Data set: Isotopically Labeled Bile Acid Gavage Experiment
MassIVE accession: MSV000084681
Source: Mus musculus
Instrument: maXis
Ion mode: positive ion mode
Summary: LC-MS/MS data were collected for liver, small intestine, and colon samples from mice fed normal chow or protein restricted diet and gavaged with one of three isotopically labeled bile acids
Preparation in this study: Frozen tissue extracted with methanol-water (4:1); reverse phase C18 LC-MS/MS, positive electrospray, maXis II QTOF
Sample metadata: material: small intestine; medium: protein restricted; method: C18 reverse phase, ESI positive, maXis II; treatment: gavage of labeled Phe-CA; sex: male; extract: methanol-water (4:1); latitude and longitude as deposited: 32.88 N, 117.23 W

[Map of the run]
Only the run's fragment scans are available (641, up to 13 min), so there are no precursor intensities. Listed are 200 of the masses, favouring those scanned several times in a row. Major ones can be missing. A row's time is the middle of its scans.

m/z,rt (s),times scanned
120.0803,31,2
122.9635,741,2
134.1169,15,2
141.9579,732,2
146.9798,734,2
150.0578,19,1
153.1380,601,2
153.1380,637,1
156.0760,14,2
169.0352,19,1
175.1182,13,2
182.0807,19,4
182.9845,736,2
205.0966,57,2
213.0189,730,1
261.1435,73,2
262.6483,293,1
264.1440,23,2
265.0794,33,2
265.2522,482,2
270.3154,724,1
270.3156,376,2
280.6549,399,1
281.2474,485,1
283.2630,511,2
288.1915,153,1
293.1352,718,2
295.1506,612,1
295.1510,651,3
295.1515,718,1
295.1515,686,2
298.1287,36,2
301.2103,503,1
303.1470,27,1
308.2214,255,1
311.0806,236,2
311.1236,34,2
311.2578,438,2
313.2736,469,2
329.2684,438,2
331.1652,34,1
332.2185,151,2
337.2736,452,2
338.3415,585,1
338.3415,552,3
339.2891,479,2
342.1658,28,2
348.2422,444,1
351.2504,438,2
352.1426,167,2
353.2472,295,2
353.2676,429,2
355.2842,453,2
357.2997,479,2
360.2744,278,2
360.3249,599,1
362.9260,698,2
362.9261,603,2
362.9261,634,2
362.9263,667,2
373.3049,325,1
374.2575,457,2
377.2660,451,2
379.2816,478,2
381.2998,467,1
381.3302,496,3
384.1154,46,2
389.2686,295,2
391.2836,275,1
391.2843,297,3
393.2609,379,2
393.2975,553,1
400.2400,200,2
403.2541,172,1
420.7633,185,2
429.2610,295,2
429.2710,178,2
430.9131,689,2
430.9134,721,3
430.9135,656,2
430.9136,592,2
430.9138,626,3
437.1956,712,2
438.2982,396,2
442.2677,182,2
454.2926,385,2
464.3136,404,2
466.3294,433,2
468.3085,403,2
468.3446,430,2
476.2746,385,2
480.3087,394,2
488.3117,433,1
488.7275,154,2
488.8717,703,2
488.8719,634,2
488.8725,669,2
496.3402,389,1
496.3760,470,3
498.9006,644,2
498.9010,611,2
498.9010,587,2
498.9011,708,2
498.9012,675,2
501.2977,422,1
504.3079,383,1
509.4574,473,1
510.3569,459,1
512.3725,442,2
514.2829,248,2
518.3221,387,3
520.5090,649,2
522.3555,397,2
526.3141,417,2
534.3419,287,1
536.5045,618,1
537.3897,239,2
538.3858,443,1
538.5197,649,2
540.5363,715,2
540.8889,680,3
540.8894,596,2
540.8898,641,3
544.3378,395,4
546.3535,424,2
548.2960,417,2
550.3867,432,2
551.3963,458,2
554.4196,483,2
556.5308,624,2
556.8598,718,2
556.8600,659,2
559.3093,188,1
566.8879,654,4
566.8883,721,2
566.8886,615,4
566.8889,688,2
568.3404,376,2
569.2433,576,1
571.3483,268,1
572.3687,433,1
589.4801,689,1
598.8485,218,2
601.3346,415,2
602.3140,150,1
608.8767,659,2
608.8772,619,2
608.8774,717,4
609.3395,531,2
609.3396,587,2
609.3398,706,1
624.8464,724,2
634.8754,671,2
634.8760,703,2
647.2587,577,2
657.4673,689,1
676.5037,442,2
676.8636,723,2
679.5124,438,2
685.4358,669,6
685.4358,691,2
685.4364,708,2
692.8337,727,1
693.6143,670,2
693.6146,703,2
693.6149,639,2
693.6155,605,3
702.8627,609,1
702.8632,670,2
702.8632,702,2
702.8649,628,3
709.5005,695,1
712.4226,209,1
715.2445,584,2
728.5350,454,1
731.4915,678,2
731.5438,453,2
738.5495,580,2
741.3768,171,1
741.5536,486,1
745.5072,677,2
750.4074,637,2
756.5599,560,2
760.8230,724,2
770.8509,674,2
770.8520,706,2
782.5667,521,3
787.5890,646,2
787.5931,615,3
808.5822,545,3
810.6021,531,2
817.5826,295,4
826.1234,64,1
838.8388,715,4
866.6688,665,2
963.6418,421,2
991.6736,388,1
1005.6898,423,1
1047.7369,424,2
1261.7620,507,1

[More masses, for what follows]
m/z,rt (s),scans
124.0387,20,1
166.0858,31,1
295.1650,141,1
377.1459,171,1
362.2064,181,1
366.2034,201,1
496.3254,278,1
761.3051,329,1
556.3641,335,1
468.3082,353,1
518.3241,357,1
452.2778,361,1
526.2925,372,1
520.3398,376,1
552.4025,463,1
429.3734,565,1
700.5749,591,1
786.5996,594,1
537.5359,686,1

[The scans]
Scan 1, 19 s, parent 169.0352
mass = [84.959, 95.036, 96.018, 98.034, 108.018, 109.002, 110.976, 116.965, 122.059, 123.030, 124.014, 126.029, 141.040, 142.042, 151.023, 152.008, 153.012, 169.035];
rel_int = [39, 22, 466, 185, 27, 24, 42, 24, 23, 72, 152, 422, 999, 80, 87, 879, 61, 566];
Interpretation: Putatively Uric acid (C5H4N4O3, [M+H]+): O=c1[nH]c(=O)c2[nH]c(=O)[nH]c2[nH]1. Class: Organoheterocyclic compounds > Imidazopyrimidines.
Peaks: m/z 96.018 C3H2N3O+ (loss of C2H3NO2); m/z 98.034 C3H4N3O+ (loss of C2HNO2); m/z 124.014 C4H2N3O2+ (loss of CH3NO); m/z 126.029 C4H4N3O2+ (loss of HNCO); m/z 141.040 C4H5N4O2+ (loss of CO); m/z 169.035 C5H5N4O3+ precursor

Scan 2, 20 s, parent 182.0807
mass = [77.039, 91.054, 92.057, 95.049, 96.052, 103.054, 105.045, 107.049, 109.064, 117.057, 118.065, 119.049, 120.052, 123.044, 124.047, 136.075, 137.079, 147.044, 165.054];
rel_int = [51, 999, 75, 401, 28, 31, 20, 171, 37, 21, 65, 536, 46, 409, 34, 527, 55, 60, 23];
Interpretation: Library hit: Tyrosine; C9H11NO3; [M+H]+; NC(Cc1ccc(O)cc1)C(=O)O. Class: Organic acids and derivatives > Carboxylic acids and derivatives.
Peaks: m/z 77.039 C6H5+ phenyl; m/z 91.054 C7H7+ benzyl/tropylium; m/z 95.049 C6H7O+ (loss of C3H5NO2); m/z 103.054 C8H7+ (loss of CH5NO3); m/z 107.049 C7H7O+ hydroxybenzyl; m/z 109.064 C7H9O+ (loss of C2H3NO2); m/z 118.065 C8H8N+ (loss of CH2O2 + H2O); m/z 119.049 C8H7O+ (loss of CH5NO2); m/z 123.044 C7H7O2+ (loss of C2H5NO); m/z 136.075 C8H10NO+ tyrosine immonium; m/z 147.044 C9H7O2+ (loss of H2O + NH3); m/z 165.054 C9H9O3+ (loss of NH3)

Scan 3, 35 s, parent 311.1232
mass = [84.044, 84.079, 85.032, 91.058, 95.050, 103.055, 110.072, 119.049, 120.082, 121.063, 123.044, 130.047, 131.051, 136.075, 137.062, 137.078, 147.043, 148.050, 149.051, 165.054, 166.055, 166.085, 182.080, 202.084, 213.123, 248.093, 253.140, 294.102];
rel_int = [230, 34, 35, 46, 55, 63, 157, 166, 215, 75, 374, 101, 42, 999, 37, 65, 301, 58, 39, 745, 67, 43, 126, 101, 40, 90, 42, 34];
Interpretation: Likely Glutamyltyrosine, NC(CCC(=O)NC(Cc1ccc(O)cc1)C(=O)O)C(=O)O (C14H18N2O6, [M+H]+). Class: Carboxylic acids and derivatives.
Peaks: m/z 84.044 C4H6NO+; m/z 119.049 C8H7O+ (loss of C6H12N2O5); m/z 123.044 C7H7O2+ (loss of C7H12N2O4); m/z 136.075 C8H10NO+ tyrosine immonium; m/z 147.043 C9H7O2+ (loss of C5H12N2O4); m/z 165.054 C9H9O3+ (loss of C5H10N2O3); m/z 166.085 C9H12NO2+ (loss of C5H7NO4); m/z 182.080 C9H12NO3+ (loss of C5H7NO3)
Structure candidates for C14H18N2O6 [M+H]+, most likely first: Glutamyltyrosine, NC(CCC(=O)NC(Cc1ccc(O)cc1)C(=O)O)C(=O)O (86%); other (14%)

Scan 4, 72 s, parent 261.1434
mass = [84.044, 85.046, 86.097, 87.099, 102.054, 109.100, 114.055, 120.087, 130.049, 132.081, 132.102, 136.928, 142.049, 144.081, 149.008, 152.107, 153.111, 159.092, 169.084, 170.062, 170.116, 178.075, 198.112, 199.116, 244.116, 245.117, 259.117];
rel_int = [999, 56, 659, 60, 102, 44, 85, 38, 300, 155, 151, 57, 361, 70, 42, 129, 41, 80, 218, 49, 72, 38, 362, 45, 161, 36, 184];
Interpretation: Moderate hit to gamma-Glutamylleucine, CC(C)CC(NC(=O)CCC(N)C(=O)O)C(=O)O; C11H20N2O5 as [M+H]+. The formula is firmer than the structure. Belongs to Organic acids and derivatives > Carboxylic acids and derivatives.
Peaks: m/z 84.044 C4H6NO+ (loss of C7H15NO4); m/z 86.097 C5H12N+ (loss of C6H9NO5); m/z 130.049 C5H8NO3+ (loss of C6H13NO2); m/z 132.102 C6H14NO2+ (loss of C5H7NO3); m/z 142.049 C6H8NO3+ (loss of C5H13NO2); m/z 152.107 C9H14NO+ (loss of C2H7NO4); m/z 170.116 C9H16NO2+ (loss of C2H5NO3); m/z 198.112 C10H16NO3+ (loss of CH5NO2)

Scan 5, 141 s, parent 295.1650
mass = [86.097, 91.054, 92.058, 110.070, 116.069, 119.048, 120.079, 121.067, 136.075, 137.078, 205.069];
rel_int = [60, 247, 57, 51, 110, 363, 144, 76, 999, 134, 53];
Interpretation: H-Tyr-Leu-OH, CC(C)CC(NC(=O)C(N)Cc1ccc(O)cc1)C(=O)O or a close isomer (C15H22N2O4, [M+H]+). Class: Carboxylic acids and derivatives.
Peaks: m/z 91.054 C7H7+; m/z 116.069 C5H10NO2+ (loss of C10H13NO2); m/z 119.048 C8H7O+ (loss of C7H16N2O3); m/z 136.075 C8H10NO+ (loss of C7H13NO3)
Structure candidates for C15H22N2O4 [M+H]+, most likely first: H-Tyr-Leu-OH, CC(C)CC(NC(=O)C(N)Cc1ccc(O)cc1)C(=O)O (40%); H-Tyr-Ile-OH, CCC(C)C(NC(=O)C(N)Cc1ccc(O)cc1)C(=O)O (9%); other (51%)

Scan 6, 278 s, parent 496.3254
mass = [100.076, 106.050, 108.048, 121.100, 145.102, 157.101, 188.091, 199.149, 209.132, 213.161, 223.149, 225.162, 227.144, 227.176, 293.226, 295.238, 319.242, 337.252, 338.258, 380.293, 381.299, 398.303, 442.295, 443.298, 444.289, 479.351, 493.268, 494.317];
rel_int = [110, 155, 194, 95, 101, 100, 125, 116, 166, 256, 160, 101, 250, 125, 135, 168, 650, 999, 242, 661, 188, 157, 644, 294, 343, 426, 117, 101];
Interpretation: Ser-CA, CC(CCC(=O)NC(CO)C(=O)O)C1CCC2C3C(O)CC4CC(O)CCC4(C)C3CC(O)C12C or a close isomer (C27H45NO7, [M+H]+). Class: Steroids and steroid derivatives.
Peaks: m/z 100.076 C5H10NO+; m/z 106.050 C3H8NO3+; m/z 121.100 C9H13+; m/z 157.101 C12H13+; m/z 188.091 C8H14NO4+; m/z 209.132 C16H17+; m/z 319.242 C24H31+; m/z 337.252 C24H33O+; m/z 380.293 C26H38NO+; m/z 398.303 C26H40NO2+; m/z 442.295 C27H40NO4+ (loss of 3 H2O)
Structure candidates for C27H45NO7 [M+H]+, most likely first: Ser-CA, CC(CCC(=O)NC(CO)C(=O)O)C1CCC2C3C(O)CC4CC(O)CCC4(C)C3CC(O)C12C (35%); other (65%)

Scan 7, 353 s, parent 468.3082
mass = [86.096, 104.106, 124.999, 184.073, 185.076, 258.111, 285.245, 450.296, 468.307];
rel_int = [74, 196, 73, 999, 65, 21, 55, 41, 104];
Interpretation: LPC 14:0, C22H46NO7P, [M+H]+; lysophosphatidylcholine by its class-specific fragments.
Peaks: m/z 86.096 C5H12N+; m/z 104.106 C5H14NO+; m/z 124.999 C2H6O4P+; m/z 184.073 C5H15NO4P+; m/z 450.296 C22H45NO6P+ (loss of H2O); m/z 468.307 C22H47NO7P+ precursor

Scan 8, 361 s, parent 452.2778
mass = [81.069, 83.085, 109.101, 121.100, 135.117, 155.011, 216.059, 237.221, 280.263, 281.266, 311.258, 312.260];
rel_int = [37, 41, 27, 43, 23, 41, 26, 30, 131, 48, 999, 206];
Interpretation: lysophosphatidylethanolamine; LPE 16:1; C21H42NO7P; [M+H]+.
Peaks: m/z 83.085 C6H11+; m/z 121.100 C9H13+; m/z 155.011 C3H8O5P+; m/z 280.263 C18H34NO+ (loss of C3H9O6P); m/z 311.258 C19H35O3+ (loss of C2H8NO4P)

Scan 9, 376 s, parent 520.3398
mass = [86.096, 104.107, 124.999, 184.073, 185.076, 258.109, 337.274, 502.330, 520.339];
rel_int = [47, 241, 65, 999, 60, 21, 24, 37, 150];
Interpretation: Level 3: LPC 18:2 | C26H50NO7P | [M+H]+. Double-bond position and branching are not determined.
Peaks: m/z 86.096 C5H12N+; m/z 104.107 C5H14NO+; m/z 124.999 C2H6O4P+; m/z 184.073 C5H15NO4P+; m/z 520.339 C26H51NO7P+ precursor

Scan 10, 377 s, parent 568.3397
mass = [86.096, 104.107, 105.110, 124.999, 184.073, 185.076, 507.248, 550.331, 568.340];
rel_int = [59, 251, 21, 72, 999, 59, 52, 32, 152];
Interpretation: Lipid: LPC 22:6 (C30H50NO7P, [M+H]+).
Peaks: m/z 86.096 C5H12N+; m/z 104.107 C5H14NO+; m/z 124.999 C2H6O4P+; m/z 184.073 C5H15NO4P+; m/z 568.340 C30H51NO7P+ precursor

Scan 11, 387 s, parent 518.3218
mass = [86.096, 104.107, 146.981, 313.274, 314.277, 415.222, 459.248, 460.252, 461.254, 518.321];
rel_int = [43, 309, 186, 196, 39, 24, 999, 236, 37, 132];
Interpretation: C24H50NO7P, [M+Na]+: LPC 16:0 or an isomer (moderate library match). Class: lysophosphatidylcholine.
Peaks: m/z 86.096 C5H12N+; m/z 104.107 C5H14NO+; m/z 146.981 C2H5NaO4P+; m/z 313.274 C19H37O3+; m/z 415.222 C19H37NaO6P+ (loss of C5H13NO); m/z 459.248 C21H41NaO7P+ (loss of C3H9N); m/z 518.321 C24H50NNaO7P+ precursor

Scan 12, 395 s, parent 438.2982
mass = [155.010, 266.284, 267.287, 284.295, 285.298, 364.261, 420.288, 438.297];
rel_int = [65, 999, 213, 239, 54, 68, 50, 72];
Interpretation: LPE O-16:1, C21H44NO6P, [M+H]+ (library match). Double-bond position and branching are not determined. (ether lysophosphatidylethanolamine).
Peaks: m/z 155.010 C3H8O5P+; m/z 266.284 C18H36N+ (loss of C3H9O6P); m/z 284.295 C18H38NO+ (loss of C3H7O5P); m/z 364.261 C18H39NO4P+ (loss of C3H6O2); m/z 420.288 C21H43NO5P+ (loss of H2O); m/z 438.297 C21H45NO6P+ precursor

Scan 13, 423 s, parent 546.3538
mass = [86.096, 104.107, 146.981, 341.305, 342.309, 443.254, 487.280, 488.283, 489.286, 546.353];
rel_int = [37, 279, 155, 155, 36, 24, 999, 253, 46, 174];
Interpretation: Lipid LPC 18:0 (C26H54NO7P, [M+Na]+), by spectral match. (lysophosphatidylcholine).
Peaks: m/z 86.096 C5H12N+; m/z 104.107 C5H14NO+; m/z 146.981 C2H5NaO4P+; m/z 341.305 C21H41O3+; m/z 487.280 C23H45NaO7P+ (loss of C3H9N); m/z 546.353 C26H54NNaO7P+ precursor

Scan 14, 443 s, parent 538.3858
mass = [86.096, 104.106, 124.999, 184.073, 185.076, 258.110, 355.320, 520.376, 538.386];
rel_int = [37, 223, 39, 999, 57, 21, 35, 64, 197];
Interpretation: Lipid: LPC 19:0 (C27H56NO7P, [M+H]+).
Peaks: m/z 104.106 C5H14NO+; m/z 184.073 C5H15NO4P+; m/z 520.376 C27H55NO6P+ (loss of H2O); m/z 538.386 C27H57NO7P+ precursor

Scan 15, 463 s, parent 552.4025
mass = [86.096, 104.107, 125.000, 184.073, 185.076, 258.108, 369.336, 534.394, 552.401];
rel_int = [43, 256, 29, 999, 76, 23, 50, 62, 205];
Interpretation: Level 3: LPC 20:0 | C28H58NO7P | [M+H]+.
Peaks: m/z 86.096 C5H12N+; m/z 104.107 C5H14NO+; m/z 184.073 C5H15NO4P+; m/z 369.336 C23H45O3+ (loss of C5H14NO4P); m/z 552.401 C28H59NO7P+ precursor

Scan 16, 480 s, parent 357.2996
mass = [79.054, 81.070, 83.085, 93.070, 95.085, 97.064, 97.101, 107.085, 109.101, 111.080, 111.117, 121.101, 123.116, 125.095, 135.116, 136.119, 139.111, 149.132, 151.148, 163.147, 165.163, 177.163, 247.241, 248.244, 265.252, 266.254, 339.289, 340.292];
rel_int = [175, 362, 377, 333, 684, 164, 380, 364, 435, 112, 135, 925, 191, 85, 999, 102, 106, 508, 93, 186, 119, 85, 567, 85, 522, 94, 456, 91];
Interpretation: [M+H]+ of MG 18:1, C21H40O4; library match, given at the level the spectrum supports. (monoacylglycerol).
Peaks: m/z 81.070 C6H9+; m/z 83.085 C6H11+; m/z 93.070 C7H9+; m/z 95.085 C7H11+; m/z 97.064 C6H9O+; m/z 97.101 C7H13+; m/z 107.085 C8H11+; m/z 109.101 C8H13+; m/z 111.080 C7H11O+; m/z 111.117 C8H15+; m/z 121.101 C9H13+; m/z 123.116 C9H15+; m/z 125.095 C8H13O+; m/z 135.116 C10H15+; m/z 139.111 C9H15O+; m/z 149.132 C11H17+; m/z 151.148 C11H19+; m/z 163.147 C12H19+; m/z 165.163 C12H21+ (loss of C9H20O4); m/z 177.163 C13H21+; m/z 247.241 C18H31+; m/z 265.252 C18H33O+ (loss of C3H8O3); m/z 339.289 C21H39O3+ (loss of H2O)

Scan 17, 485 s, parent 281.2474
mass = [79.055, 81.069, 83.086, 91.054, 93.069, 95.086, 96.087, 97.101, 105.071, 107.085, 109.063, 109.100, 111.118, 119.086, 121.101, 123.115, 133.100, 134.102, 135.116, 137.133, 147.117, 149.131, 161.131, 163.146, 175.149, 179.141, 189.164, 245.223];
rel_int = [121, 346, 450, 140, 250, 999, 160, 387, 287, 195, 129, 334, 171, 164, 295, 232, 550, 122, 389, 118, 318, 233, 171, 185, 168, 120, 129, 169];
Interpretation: A weak lead: FA 18:1;O, C18H34O3, [M+H-H2O]+.
Peaks: m/z 81.069 C6H9+; m/z 83.086 C6H11+ (loss of C12H22O2); m/z 91.054 C7H7+; m/z 93.069 C7H9+ (loss of C11H24O2); m/z 95.086 C7H11+ (loss of C11H22O2); m/z 97.101 C7H13+ (loss of C11H20O2); m/z 107.085 C8H11+ (loss of C10H22O2); m/z 109.100 C8H13+ (loss of C10H20O2); m/z 119.086 C9H11+; m/z 121.101 C9H13+ (loss of C9H20O2); m/z 133.100 C10H13+; m/z 135.116 C10H15+ (loss of C8H18O2); m/z 137.133 C10H17+ (loss of C8H16O2); m/z 147.117 C11H15+

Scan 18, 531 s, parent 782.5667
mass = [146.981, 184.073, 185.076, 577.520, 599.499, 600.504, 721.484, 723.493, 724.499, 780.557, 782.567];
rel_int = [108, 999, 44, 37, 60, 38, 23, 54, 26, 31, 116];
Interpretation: Lipid PC 34:1 (C42H82NO8P, [M+Na]+), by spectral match. Class: phosphatidylcholine.
Peaks: m/z 146.981 C2H5NaO4P+; m/z 599.499 C37H68NaO4+ (loss of C5H14NO4P); m/z 723.493 C39H73NaO8P+ (loss of C3H9N); m/z 782.567 C42H82NNaO8P+ precursor

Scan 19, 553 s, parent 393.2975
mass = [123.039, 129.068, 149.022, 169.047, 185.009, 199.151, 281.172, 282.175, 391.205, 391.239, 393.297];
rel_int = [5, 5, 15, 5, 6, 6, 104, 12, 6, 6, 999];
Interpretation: [M+Na]+ of C22H42O4; best candidate, uncertain: Di(2-ethylhexyl) adipate, CCCCC(CC)COC(=O)CCCCC(=O)OCC(CC)CCCC. Class: Fatty Acyls. A better scan would help confirm this.
Peaks: m/z 169.047 C6H10NaO4+; m/z 281.172 C14H26NaO4+ (loss of C8H16); m/z 393.297 C22H42NaO4+ precursor
Structure candidates for C22H42O4 [M+Na]+, most likely first: Di(2-ethylhexyl) adipate, CCCCC(CC)COC(=O)CCCCC(=O)OCC(CC)CCCC (52%); Dioctyl adipate, CCCCCCCCOC(=O)CCCCC(=O)OCCCCCCCC (3%); other (45%)

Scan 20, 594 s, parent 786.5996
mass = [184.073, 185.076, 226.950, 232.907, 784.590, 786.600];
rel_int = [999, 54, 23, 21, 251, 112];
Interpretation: [M+H]+ of PC 36:2, C44H84NO8P (rule-based lipid annotation).
Peaks: m/z 184.073 C5H15NO4P+; m/z 786.600 C44H85NO8P+ precursor

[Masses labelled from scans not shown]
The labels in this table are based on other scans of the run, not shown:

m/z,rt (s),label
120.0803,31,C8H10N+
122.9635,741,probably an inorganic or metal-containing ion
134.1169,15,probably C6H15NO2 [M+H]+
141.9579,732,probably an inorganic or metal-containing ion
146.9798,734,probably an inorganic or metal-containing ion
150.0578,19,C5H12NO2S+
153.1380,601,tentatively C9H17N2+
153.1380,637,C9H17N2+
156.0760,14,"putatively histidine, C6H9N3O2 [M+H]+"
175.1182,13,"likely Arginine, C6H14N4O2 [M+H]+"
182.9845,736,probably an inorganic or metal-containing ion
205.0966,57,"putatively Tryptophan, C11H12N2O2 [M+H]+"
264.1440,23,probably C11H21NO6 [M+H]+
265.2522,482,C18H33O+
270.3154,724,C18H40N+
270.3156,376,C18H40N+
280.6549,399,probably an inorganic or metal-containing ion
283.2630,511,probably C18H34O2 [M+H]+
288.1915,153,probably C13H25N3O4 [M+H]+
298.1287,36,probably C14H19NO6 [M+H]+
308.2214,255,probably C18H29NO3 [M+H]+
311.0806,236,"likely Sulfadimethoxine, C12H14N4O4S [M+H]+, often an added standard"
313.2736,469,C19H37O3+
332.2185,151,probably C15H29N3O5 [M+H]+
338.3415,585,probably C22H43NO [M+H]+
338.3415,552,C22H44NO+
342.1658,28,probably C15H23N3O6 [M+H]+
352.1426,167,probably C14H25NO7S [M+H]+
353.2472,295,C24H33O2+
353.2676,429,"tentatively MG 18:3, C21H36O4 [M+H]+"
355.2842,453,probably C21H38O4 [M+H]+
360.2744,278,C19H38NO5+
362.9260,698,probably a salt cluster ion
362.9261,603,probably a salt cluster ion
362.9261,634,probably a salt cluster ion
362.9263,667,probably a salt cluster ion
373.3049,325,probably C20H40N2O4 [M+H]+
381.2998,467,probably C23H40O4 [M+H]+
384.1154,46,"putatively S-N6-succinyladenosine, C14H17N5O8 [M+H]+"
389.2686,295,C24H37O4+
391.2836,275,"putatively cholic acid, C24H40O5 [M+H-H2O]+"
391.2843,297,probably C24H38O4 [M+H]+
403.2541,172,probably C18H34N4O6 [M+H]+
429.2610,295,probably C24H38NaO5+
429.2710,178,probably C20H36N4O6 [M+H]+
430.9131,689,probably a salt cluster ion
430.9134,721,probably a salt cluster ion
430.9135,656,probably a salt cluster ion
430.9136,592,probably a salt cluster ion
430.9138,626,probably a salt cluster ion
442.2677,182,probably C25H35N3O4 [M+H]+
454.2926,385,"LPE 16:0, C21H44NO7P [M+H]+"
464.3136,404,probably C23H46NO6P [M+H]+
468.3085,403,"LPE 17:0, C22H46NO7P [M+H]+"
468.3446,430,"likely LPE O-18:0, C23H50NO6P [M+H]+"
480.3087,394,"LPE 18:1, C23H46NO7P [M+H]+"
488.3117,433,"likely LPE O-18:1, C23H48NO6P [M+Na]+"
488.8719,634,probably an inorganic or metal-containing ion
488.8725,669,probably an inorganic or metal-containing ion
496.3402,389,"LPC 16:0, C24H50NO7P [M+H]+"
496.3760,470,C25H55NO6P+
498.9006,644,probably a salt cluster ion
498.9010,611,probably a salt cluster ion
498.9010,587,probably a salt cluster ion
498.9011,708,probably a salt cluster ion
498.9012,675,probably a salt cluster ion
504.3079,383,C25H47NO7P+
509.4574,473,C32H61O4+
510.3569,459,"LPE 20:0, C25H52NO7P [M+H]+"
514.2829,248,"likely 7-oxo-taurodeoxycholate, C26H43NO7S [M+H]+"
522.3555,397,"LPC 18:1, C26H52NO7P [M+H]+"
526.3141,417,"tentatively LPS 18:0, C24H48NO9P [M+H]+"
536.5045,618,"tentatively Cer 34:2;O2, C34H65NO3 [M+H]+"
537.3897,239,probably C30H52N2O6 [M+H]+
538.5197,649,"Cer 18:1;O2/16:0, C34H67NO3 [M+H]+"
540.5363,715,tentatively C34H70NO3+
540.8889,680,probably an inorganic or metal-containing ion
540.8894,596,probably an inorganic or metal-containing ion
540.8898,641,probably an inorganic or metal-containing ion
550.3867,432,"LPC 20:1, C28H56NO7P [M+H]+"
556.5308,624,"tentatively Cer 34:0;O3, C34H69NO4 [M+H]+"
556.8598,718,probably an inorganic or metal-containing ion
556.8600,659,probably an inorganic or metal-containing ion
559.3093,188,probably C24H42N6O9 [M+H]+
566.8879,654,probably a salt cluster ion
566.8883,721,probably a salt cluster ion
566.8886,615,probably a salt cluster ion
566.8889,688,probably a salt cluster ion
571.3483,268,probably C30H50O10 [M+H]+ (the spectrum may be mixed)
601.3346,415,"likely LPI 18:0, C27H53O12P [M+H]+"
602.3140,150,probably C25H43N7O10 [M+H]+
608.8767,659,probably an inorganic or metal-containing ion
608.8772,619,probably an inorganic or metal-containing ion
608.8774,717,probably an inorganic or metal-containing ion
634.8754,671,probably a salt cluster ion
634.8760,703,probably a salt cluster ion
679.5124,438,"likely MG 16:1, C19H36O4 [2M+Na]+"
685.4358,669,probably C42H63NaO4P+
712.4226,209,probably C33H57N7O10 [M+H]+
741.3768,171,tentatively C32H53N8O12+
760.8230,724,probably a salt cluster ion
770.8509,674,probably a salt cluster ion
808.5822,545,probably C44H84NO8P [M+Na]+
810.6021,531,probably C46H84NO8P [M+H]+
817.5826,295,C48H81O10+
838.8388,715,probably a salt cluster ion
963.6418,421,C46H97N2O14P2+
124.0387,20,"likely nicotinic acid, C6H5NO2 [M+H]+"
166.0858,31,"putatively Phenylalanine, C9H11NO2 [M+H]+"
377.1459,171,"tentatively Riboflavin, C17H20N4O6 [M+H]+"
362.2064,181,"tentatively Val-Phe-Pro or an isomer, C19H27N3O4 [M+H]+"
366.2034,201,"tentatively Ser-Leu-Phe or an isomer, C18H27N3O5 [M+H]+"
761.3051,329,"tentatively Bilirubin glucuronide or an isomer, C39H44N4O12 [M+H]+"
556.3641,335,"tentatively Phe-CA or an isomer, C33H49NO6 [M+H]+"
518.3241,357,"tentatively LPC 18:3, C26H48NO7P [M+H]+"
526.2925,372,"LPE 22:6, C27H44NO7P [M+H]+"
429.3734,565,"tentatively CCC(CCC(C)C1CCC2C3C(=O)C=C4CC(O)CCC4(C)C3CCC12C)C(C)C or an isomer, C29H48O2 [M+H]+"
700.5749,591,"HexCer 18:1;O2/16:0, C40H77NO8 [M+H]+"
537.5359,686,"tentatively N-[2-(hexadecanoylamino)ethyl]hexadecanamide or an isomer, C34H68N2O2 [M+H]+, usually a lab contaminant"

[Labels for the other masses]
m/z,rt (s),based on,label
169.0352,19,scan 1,"putatively Uric acid, C5H4N4O3 [M+H]+"
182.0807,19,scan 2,"putatively Tyrosine, C9H11NO3 [M+H]+"
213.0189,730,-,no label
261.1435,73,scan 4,"tentatively gamma-Glutamylleucine or an isomer, C11H20N2O5 [M+H]+"
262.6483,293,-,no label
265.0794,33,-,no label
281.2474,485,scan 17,"tentatively FA 18:1;O, C18H34O3 [M+H-H2O]+"
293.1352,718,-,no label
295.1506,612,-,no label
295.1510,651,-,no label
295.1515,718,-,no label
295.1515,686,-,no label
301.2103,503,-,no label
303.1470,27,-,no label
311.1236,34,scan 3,"likely Glutamyltyrosine, C14H18N2O6 [M+H]+"
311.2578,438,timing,probably [M+H-H2O]+ of the molecule that gives 679.5124 (likely MG 16:1)
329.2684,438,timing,probably [M+H]+ of the molecule that gives 679.5124 (likely MG 16:1)
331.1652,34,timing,probably [2M+H]+ of the molecule that gives 166.0858 (putatively Phenylalanine)
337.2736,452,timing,probably [M+H-H2O]+ of the molecule that gives 355.2842 (C21H38O4)
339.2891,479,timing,probably [M+H-H2O]+ of the molecule that gives 357.2997 (putatively MG 18:1)
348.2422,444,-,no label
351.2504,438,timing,probably [M+Na]+ of the molecule that gives 679.5124 (likely MG 16:1)
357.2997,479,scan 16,"putatively MG 18:1, C21H40O4 [M+H]+"
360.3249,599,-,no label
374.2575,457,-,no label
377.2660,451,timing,probably [M+Na]+ of the molecule that gives 355.2842 (C21H38O4)
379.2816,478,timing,probably [M+Na]+ of the molecule that gives 357.2997 (putatively MG 18:1)
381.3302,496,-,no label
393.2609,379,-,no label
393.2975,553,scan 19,"tentatively Di(2-ethylhexyl) adipate, C22H42O4 [M+Na]+, usually a lab contaminant"
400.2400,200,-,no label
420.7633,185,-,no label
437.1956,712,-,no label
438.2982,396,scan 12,"putatively LPE O-16:1, C21H44NO6P [M+H]+"
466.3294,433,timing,probably [M+H]+ of the molecule that gives 488.3117 (likely LPE O-18:1)
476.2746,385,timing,probably [M+Na]+ of the molecule that gives 454.2926 (LPE 16:0)
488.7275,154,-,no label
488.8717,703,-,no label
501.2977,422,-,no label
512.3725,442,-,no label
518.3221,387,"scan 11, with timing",probably [M+Na]+ of the molecule that gives 496.3402 (LPC 16:0)
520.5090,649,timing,probably [M+H-H2O]+ of the molecule that gives 538.5197 (Cer 18:1;O2/16:0)
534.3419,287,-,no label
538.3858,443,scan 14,"LPC 19:0, C27H56NO7P [M+H]+"
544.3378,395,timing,probably [M+Na]+ of the molecule that gives 522.3555 (LPC 18:1)
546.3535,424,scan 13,"putatively LPC 18:0, C26H54NO7P [M+Na]+"
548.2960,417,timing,probably [M+Na]+ of the molecule that gives 526.3141 (tentatively LPS 18:0)
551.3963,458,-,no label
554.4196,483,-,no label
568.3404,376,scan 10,"LPC 22:6, C30H50NO7P [M+H]+"
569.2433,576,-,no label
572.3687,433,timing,probably [M+Na]+ of the molecule that gives 550.3867 (LPC 20:1)
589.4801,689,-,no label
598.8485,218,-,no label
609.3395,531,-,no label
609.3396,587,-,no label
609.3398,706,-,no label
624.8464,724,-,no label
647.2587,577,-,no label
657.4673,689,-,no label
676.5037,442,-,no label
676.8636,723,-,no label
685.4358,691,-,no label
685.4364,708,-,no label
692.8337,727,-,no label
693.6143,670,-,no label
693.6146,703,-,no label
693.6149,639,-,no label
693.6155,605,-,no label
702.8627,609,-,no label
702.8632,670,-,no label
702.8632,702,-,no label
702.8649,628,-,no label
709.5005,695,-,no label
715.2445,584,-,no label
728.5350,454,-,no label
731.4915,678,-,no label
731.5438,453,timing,probably [2M+Na]+ of the molecule that gives 355.2842 (C21H38O4)
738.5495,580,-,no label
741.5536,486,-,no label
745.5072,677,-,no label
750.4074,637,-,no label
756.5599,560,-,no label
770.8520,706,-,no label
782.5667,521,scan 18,"putatively PC 34:1, C42H82NO8P [M+Na]+"
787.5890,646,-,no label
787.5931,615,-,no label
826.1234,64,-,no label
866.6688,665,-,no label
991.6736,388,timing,probably [2M+H]+ of the molecule that gives 496.3402 (LPC 16:0)
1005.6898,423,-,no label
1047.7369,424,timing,probably [2M+H]+ of the molecule that gives 546.3535 (putatively LPC 18:0)
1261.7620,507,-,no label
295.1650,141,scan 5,"H-Tyr-Leu-OH or an isomer, C15H22N2O4 [M+H]+"
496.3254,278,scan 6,"Ser-CA or an isomer, C27H45NO7 [M+H]+"
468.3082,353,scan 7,"LPC 14:0, C22H46NO7P [M+H]+"
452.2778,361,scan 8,"LPE 16:1, C21H42NO7P [M+H]+"
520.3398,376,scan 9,"LPC 18:2, C26H50NO7P [M+H]+"
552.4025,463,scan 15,"LPC 20:0, C28H58NO7P [M+H]+"
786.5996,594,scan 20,"PC 36:2, C44H84NO8P [M+H]+"

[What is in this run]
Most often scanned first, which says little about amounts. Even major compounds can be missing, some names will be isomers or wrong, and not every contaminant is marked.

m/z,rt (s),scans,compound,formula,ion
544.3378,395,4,LPC 18:1,C26H52NO7P,probably [M+Na]+
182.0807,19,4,putatively Tyrosine,C9H11NO3,[M+H]+
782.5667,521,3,putatively PC 34:1,C42H82NO8P,[M+Na]+
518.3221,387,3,LPC 16:0,C24H50NO7P,probably [M+Na]+
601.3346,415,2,likely LPI 18:0,C27H53O12P,[M+H]+
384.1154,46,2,putatively S-N6-succinyladenosine,C14H17N5O8,[M+H]+
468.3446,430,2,likely LPE O-18:0,C23H50NO6P,[M+H]+
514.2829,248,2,likely 7-oxo-taurodeoxycholate,C26H43NO7S,[M+H]+
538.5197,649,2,Cer 18:1;O2/16:0,C34H67NO3,[M+H]+
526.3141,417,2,tentatively LPS 18:0,C24H48NO9P,[M+H]+
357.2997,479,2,putatively MG 18:1,C21H40O4,[M+H]+
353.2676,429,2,tentatively MG 18:3,C21H36O4,[M+H]+
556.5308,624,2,tentatively Cer 34:0;O3,C34H69NO4,[M+H]+
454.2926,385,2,LPE 16:0,C21H44NO7P,[M+H]+
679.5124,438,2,likely MG 16:1,C19H36O4,[2M+Na]+
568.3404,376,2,LPC 22:6,C30H50NO7P,[M+H]+
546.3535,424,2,putatively LPC 18:0,C26H54NO7P,[M+Na]+
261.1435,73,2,tentatively gamma-Glutamylleucine or an isomer,C11H20N2O5,[M+H]+
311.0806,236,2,"likely Sulfadimethoxine, often an added standard",C12H14N4O4S,[M+H]+
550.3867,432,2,LPC 20:1,C28H56NO7P,[M+H]+
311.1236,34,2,likely Glutamyltyrosine,C14H18N2O6,[M+H]+
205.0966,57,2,putatively Tryptophan,C11H12N2O2,[M+H]+
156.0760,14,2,putatively histidine,C6H9N3O2,[M+H]+
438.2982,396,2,putatively LPE O-16:1,C21H44NO6P,[M+H]+
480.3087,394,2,LPE 18:1,C23H46NO7P,[M+H]+
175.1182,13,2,likely Arginine,C6H14N4O2,[M+H]+
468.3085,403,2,LPE 17:0,C22H46NO7P,[M+H]+
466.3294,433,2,likely LPE O-18:1,C23H48NO6P,probably [M+H]+
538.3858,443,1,LPC 19:0,C27H56NO7P,[M+H]+
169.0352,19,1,putatively Uric acid,C5H4N4O3,[M+H]+
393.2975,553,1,"tentatively Di(2-ethylhexyl) adipate, usually a lab contaminant",C22H42O4,[M+Na]+
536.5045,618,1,tentatively Cer 34:2;O2,C34H65NO3,[M+H]+
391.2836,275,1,putatively cholic acid,C24H40O5,[M+H-H2O]+
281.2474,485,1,tentatively FA 18:1;O,C18H34O3,[M+H-H2O]+
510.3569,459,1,LPE 20:0,C25H52NO7P,[M+H]+
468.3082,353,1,LPC 14:0,C22H46NO7P,[M+H]+
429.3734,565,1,tentatively CCC(CCC(C)C1CCC2C3C(=O)C=C4CC(O)CCC4(C)C3CCC12C)C(C)C or an isomer,C29H48O2,[M+H]+
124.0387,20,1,likely nicotinic acid,C6H5NO2,[M+H]+
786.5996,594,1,PC 36:2,C44H84NO8P,[M+H]+
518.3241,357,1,tentatively LPC 18:3,C26H48NO7P,[M+H]+
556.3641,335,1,tentatively Phe-CA or an isomer,C33H49NO6,[M+H]+
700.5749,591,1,HexCer 18:1;O2/16:0,C40H77NO8,[M+H]+
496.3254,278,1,Ser-CA or an isomer,C27H45NO7,[M+H]+
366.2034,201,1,tentatively Ser-Leu-Phe or an isomer,C18H27N3O5,[M+H]+
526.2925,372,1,LPE 22:6,C27H44NO7P,[M+H]+
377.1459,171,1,tentatively Riboflavin,C17H20N4O6,[M+H]+
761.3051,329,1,tentatively Bilirubin glucuronide or an isomer,C39H44N4O12,[M+H]+
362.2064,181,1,tentatively Val-Phe-Pro or an isomer,C19H27N3O4,[M+H]+
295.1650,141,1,H-Tyr-Leu-OH or an isomer,C15H22N2O4,[M+H]+
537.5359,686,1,"tentatively N-[2-(hexadecanoylamino)ethyl]hexadecanamide or an isomer, usually a lab contaminant",C34H68N2O2,[M+H]+
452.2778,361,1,LPE 16:1,C21H42NO7P,[M+H]+
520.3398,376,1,LPC 18:2,C26H50NO7P,[M+H]+
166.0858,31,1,putatively Phenylalanine,C9H11NO2,[M+H]+
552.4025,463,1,LPC 20:0,C28H58NO7P,[M+H]+